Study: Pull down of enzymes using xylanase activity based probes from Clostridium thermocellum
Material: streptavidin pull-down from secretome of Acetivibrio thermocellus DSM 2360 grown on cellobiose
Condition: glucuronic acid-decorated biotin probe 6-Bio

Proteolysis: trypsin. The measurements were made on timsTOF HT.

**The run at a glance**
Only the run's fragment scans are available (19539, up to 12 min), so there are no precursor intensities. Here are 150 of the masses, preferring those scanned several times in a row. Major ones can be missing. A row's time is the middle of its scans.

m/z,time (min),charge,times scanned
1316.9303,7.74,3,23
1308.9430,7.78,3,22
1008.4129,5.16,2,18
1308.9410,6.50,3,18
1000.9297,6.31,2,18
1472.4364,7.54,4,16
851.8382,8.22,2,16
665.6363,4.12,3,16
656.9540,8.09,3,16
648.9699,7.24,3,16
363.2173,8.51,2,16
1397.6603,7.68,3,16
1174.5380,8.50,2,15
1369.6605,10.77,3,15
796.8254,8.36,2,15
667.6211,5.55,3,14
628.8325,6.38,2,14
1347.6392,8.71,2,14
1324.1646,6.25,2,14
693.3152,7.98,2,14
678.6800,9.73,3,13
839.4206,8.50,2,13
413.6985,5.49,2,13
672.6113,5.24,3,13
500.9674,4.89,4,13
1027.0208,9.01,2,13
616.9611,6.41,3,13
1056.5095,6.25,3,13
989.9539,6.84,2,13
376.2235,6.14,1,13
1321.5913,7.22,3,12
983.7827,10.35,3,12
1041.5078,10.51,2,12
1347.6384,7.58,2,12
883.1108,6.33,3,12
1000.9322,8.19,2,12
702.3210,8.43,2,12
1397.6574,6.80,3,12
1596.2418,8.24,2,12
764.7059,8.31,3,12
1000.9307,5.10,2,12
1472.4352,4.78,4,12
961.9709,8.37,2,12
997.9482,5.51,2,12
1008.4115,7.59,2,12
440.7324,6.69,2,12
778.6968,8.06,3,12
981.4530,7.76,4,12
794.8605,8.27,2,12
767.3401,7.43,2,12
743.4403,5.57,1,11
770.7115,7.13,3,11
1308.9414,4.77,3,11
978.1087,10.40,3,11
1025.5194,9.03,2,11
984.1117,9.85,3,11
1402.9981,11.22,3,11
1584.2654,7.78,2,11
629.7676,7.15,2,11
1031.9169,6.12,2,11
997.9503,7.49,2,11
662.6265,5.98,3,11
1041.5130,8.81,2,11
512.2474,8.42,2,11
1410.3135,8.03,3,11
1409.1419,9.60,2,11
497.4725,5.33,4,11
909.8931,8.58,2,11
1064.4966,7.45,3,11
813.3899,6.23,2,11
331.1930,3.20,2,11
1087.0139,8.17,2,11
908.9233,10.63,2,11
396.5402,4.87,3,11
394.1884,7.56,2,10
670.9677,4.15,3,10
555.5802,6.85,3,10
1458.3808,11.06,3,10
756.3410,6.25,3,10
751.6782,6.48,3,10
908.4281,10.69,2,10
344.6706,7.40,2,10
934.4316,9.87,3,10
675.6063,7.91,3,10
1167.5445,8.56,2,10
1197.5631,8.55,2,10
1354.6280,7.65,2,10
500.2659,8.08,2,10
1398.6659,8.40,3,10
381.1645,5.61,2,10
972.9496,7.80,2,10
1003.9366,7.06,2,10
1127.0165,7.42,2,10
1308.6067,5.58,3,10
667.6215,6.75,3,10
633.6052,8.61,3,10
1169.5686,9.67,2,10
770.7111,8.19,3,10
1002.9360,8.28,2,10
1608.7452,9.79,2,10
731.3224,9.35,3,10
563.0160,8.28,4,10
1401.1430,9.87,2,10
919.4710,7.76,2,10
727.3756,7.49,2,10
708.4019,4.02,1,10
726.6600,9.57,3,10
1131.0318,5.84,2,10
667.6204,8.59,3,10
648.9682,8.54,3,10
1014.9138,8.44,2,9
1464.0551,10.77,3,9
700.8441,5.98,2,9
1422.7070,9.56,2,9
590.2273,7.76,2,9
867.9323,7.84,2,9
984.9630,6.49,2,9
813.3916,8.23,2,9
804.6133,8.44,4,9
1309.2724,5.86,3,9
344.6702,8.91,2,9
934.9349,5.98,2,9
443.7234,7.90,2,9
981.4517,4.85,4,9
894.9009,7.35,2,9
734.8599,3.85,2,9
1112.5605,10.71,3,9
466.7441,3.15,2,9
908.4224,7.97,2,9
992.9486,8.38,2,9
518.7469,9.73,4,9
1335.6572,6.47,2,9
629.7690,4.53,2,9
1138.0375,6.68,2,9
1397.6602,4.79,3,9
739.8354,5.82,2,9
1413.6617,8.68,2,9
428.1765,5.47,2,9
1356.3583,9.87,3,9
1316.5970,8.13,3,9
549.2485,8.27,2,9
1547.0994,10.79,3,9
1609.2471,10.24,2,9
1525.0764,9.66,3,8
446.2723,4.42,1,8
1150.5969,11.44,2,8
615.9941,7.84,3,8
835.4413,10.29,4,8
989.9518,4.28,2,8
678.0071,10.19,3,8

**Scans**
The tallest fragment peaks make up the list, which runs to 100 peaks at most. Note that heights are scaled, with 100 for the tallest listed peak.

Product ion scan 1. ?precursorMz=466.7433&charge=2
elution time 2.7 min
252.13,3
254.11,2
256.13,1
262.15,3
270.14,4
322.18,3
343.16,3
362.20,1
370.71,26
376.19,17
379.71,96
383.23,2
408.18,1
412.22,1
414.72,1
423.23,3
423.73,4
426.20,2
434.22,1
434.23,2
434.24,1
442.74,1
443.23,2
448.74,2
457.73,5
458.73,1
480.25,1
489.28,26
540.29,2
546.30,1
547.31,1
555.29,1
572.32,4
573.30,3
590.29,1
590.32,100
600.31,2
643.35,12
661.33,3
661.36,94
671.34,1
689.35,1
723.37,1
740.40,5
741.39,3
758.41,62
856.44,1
Labelled peaks:
  252.13 int. PAT-H2O
  254.11 b3-H2O
  256.13 int. SPA
  262.15 y2
  270.14 int. PAT
  322.18 y6-H2O(2+)
  343.16 b4
  370.71 y7-H2O(2+)
  376.19 y3
  379.71 y7(2+)
  383.23 int. PATL
  414.72 y8-NH3(2+)
  423.23 y8(2+)
  426.20 b5-H2O
  457.73 prec-H2O(2+)
  489.28 y4
  572.32 y5-H2O
  573.30 y5-NH3
  590.32 y5
  643.35 y6-H2O
  661.36 y6
  671.34 b7
  740.40 y7-H2O
  741.39 y7-NH3
  758.41 y7
Possible peptides:
  SSPATLNSR: 99%
From: Trypsin (P00761, Sus scrofa), a common contaminant

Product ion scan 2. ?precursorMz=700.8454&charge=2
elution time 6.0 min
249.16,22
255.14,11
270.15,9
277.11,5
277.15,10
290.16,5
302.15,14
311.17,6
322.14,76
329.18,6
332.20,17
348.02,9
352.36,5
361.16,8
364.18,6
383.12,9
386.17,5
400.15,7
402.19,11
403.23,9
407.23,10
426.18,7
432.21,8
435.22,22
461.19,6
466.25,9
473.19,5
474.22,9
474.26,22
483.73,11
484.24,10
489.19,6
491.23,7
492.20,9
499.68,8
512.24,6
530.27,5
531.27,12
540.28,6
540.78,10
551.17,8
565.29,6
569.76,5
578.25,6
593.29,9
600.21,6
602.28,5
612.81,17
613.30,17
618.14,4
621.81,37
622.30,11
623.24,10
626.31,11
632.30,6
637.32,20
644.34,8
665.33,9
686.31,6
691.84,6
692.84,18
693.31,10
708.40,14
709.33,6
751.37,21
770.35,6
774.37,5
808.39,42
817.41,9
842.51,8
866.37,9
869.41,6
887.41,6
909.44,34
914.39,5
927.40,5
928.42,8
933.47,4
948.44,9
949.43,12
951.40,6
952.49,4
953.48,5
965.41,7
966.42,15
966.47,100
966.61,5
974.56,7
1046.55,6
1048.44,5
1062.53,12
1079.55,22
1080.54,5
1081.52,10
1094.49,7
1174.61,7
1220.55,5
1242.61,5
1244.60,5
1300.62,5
Labelled peaks:
  249.16 int. YL-CO
  277.15 int. YL
  322.14 b3
  329.18 int. LGTG
  332.20 y3
  403.23 y4
  407.23 a4
  435.22 b4
  474.26 y5
  483.73 y10(2+)
  531.27 y11-H2O(2+)
  540.28 y11(2+)
  593.29 b6
  612.81 y12-H2O(2+)
  613.30 y12-NH3(2+)
  621.81 y12(2+)
  632.30 b7-H2O
  637.32 y6
  691.84 prec-H2O(2+)
  751.37 y7
  808.39 y8
  909.44 y9
  927.40 b9
  948.44 y10-H2O
  949.43 y10-NH3
  966.47 y10
  1062.53 y11-NH3
  1079.55 y11
  1242.61 y12
Possible peptides:
  SAYLGTGNYAAGQK: 99%
From: Periplasmic binding protein/LacI transcriptional regulator (Cthe_0393, A3DCF2)

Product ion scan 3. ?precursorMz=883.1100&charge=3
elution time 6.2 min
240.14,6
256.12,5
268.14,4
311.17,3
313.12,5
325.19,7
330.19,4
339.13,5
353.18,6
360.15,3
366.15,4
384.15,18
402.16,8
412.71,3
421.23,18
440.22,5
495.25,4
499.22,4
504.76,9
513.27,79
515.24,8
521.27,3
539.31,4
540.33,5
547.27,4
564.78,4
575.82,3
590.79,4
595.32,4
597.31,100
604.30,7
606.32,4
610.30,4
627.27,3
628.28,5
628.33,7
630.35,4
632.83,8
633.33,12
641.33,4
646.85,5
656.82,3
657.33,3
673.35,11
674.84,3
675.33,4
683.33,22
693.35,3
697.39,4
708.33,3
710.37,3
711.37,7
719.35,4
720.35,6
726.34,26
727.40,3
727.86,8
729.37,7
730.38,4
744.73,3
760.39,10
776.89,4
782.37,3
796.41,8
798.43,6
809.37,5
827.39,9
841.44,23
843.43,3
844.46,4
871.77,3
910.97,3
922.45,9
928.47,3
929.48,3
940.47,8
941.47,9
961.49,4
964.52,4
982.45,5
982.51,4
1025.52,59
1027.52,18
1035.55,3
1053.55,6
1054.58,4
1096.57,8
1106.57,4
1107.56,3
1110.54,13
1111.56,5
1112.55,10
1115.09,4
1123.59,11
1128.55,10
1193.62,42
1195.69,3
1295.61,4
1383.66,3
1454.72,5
Labelled peaks:
  240.14 int. AAP
  311.17 int. AAPA
  313.12 b4-H2O
  353.18 int. PAPS
  384.15 b5-H2O
  402.16 b5
  412.71 y8-NH3(2+)
  421.23 y8(2+)
  499.22 b6
  513.27 y10(2+)
  521.27 int. PAPSPA
  597.31 y12(2+)
  627.27 b7
  632.83 y13(2+)
  633.33 y13(2+) M+1
  673.35 y6
  708.33 b8-H2O
  726.34 b8
  760.39 y16(2+)
  809.37 b9-H2O
  827.39 b9
  841.44 y8
  910.97 y19(2+)
  928.47 y9
  929.48 y9 M+1
  940.47 b10
  941.47 b10 M+1
  961.49 y20(2+)
  1025.52 y10
  1027.52 b11
  1096.57 y11
  1110.54 b12-H2O
  1115.09 y23-NH3(2+)
  1123.59 y23(2+)
  1128.55 b12
  1193.62 y12
  1295.61 b14-NH3
  1383.66 b15
  1454.72 b16
Possible peptides:
  DGASAPQVTLSTPSAAPAPSPAPAQETK: 99%
From: Biotin/lipoyl attachment domain-containing protein (Cthe_0700, A3DDA6)

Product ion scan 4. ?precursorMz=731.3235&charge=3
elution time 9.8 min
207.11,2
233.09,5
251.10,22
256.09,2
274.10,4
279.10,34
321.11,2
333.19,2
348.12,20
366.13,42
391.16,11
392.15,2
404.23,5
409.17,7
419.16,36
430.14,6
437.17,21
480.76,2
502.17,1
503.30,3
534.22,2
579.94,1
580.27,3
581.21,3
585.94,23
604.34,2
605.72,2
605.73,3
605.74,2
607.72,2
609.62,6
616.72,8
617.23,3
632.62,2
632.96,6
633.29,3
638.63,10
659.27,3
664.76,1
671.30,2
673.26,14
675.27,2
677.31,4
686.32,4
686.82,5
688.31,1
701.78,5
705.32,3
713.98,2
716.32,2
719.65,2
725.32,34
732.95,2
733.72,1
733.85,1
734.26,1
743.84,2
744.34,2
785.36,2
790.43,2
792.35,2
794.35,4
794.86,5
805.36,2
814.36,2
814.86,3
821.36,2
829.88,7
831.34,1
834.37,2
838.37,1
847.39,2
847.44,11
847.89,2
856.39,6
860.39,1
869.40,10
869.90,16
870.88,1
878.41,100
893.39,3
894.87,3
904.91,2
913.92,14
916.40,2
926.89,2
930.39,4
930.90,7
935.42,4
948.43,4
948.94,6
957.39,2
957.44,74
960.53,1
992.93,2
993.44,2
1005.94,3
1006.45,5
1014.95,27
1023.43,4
Labelled peaks:
  251.10 a2
  256.09 int. DSA-H2O
  274.10 int. DSA
  279.10 b2
  333.19 y2
  348.12 b3-H2O
  366.13 b3
  404.23 y3
  409.17 a4
  419.16 b4-H2O
  437.17 b4
  480.76 y8(2+)
  503.30 y4
  534.22 b5
  604.34 y5
  609.62 y18(3+)
  638.63 y19(3+)
  725.32 prec-H2O(3+)
  743.84 y14(2+)
  744.34 y14(2+) M+1
  785.36 y15-H2O(2+)
  790.43 y6
  794.35 y15(2+)
  821.36 y16-NH3(2+)
  829.88 y16(2+)
  847.44 y7
  869.40 y17-H2O(2+)
  869.90 y17-NH3(2+)
  878.41 y17(2+)
  904.91 y18-H2O(2+)
  913.92 y18(2+)
  948.43 y19-H2O(2+)
  948.94 y19-NH3(2+)
  957.44 y19(2+)
  960.53 y8
  1005.94 y20-H2O(2+)
  1006.45 y20-NH3(2+)
  1014.95 y20(2+)
Possible peptides:
  YDSAPATDGSGTALGWTVAWK with a calcium ion in place of two protons (+37.947 Da) (unlocalised): 90%
From: Streptavidin (P22629, Streptomyces avidinii), a common contaminant

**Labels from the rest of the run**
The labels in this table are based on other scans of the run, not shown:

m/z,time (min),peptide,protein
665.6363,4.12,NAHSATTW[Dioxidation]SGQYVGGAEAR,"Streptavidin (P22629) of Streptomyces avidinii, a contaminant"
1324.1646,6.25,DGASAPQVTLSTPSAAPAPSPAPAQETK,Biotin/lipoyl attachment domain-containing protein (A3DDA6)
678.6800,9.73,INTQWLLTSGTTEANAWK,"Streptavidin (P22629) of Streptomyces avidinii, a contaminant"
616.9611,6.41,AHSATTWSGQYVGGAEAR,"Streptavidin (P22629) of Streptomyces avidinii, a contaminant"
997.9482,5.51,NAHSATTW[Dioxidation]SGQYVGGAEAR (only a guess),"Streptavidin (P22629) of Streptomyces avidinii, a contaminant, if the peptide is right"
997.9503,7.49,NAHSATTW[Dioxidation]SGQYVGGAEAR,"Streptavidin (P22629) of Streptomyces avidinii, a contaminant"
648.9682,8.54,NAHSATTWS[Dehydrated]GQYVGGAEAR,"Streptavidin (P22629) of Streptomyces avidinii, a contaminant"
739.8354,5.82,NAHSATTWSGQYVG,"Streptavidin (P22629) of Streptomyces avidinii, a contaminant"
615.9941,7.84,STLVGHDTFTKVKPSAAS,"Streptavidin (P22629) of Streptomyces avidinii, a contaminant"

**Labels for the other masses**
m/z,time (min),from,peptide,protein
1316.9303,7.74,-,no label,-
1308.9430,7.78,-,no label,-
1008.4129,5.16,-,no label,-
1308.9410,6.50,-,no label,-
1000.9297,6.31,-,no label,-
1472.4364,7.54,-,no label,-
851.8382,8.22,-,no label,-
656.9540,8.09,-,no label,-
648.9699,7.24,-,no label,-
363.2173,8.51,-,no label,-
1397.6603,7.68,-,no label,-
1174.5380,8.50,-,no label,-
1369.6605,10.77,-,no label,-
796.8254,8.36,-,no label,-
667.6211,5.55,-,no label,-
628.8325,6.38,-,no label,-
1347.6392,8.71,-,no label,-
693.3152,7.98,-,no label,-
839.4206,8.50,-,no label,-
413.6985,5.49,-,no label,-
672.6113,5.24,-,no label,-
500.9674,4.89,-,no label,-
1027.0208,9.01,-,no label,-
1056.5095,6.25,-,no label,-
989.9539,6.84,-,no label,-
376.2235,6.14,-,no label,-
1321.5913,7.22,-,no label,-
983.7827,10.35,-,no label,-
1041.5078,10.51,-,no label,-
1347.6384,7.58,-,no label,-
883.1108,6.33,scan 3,DGASAPQVTLSTPSAAPAPSPAPAQETK,Biotin/lipoyl attachment domain-containing protein (A3DDA6)
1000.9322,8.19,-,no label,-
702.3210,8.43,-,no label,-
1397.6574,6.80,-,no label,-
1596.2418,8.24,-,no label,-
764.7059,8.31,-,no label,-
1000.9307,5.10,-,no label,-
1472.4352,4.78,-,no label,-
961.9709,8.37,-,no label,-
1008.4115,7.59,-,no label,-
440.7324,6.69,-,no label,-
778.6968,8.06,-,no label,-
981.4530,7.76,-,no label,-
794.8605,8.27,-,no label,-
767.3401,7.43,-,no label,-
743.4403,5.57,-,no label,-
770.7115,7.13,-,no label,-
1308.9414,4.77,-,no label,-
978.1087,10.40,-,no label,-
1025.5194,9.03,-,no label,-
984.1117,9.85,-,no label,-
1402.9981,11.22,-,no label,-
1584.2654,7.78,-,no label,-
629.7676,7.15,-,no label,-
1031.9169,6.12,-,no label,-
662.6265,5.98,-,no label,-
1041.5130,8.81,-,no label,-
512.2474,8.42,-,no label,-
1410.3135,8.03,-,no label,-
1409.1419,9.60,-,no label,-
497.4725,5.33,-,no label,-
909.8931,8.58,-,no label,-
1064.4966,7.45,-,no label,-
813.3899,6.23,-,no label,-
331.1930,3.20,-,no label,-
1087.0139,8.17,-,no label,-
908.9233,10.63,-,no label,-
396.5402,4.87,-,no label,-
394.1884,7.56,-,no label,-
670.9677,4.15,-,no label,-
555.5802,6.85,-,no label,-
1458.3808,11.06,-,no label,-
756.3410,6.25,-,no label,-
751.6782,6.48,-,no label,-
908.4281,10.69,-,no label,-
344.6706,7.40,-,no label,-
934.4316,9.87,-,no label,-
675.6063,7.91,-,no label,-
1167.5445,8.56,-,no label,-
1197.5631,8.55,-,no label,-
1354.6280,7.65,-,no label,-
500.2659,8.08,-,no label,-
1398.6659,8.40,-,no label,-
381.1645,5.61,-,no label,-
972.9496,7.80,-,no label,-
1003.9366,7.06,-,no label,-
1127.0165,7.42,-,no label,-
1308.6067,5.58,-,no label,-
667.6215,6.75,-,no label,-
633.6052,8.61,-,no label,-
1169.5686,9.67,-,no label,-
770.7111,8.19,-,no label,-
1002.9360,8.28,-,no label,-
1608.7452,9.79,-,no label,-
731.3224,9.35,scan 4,"YDSAPATDGSGTALGWTVAWK plus a calcium ion in place of two protons (+37.947 Da), site not determined","Streptavidin (P22629) of Streptomyces avidinii, a contaminant"
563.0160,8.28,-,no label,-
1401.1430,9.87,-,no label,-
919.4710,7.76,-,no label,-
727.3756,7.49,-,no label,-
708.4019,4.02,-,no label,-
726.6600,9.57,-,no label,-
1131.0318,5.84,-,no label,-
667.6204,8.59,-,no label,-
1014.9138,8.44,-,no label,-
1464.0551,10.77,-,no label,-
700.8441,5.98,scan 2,SAYLGTGNYAAGQK,Periplasmic binding protein/LacI transcriptional regulator (A3DCF2)
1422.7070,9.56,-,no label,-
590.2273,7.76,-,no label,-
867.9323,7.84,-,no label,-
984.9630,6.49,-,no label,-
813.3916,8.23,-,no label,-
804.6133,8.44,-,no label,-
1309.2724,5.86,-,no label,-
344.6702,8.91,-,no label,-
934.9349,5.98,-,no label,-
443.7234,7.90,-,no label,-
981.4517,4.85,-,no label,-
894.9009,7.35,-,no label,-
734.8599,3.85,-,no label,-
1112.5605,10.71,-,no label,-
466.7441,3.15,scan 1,SSPATLNSR,"Trypsin (P00761) of Sus scrofa, a contaminant"
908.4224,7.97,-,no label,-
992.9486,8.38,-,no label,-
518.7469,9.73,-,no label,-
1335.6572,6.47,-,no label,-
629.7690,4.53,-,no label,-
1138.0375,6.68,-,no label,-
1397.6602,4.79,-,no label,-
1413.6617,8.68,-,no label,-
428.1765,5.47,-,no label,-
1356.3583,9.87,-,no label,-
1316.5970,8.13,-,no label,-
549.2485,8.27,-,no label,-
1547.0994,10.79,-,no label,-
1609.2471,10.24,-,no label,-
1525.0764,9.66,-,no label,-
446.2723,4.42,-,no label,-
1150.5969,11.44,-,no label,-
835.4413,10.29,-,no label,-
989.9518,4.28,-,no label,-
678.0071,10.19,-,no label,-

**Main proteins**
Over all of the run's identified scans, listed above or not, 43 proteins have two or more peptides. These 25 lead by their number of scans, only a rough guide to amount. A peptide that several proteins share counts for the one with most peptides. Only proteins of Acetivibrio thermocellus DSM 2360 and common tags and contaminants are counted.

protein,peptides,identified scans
"Streptavidin (P22629, Streptomyces avidinii), a common contaminant",67,791
"Trypsin (P00761, Sus scrofa), a common contaminant",34,179
"Keratin, type II cytoskeletal 1 (KRT1, P04264, Homo sapiens), a common contaminant",31,78
"Extracellular solute-binding protein family 1 (Cthe_1020, A3DE73)",30,77
"Periplasmic binding protein/LacI transcriptional regulator (Cthe_0393, A3DCF2)",17,68
"Biotin/lipoyl attachment domain-containing protein (Cthe_0700, A3DDA6)",13,56
"Keratin, type I cytoskeletal 9 (KRT9, P35527, Homo sapiens), a common contaminant",23,43
"Keratin, type I cytoskeletal 10 (KRT10, P13645, Homo sapiens), a common contaminant",19,36
"Lipoprotein (Cthe_1555, A3DFQ2)",13,32
"Carbohydrate binding family 6 (Cthe_3012, A3DJS9)",16,30
"Keratin, type II cytoskeletal 2 epidermal (KRT2, P35908, Homo sapiens), a common contaminant",19,27
"Ig domain protein (Cthe_2348, A3DHX1)",18,27
"Dermcidin (DCD, P81605, Homo sapiens), a common contaminant",11,26
"Copper amine oxidase-like domain-containing protein (Cthe_1912, A3DGQ2)",10,16
"Beta-xylanase (Cthe_1838, A3DGI0)",8,9
"Endo-1,4-beta-xylanase Z (xynZ, P10478)",6,9
"Aldehyde-alcohol dehydrogenase (Cthe_0423, A3DCI2)",7,8
"Alcohol dehydrogenase GroES domain protein (Cthe_0388, A3DCE7)",4,8
"Iron-containing alcohol dehydrogenase (Cthe_0394, A3DCF3)",5,7
"Beta-xylanase (Cthe_2590, A3DIL1)",5,6
"NADH dehydrogenase (Quinone) (Cthe_0429, A3DCI8)",5,6
"Flotillin-like protein FloA (floA, A3DDR3)",5,5
"Carbohydrate-binding CenC domain protein (Cthe_2805, A3DJ75)",5,5
"YtxH domain-containing protein (Cthe_0076, A3DBI8)",4,5
"Keratin, type II cytoskeletal 5 (KRT5, P13647, Homo sapiens), a common contaminant",3,5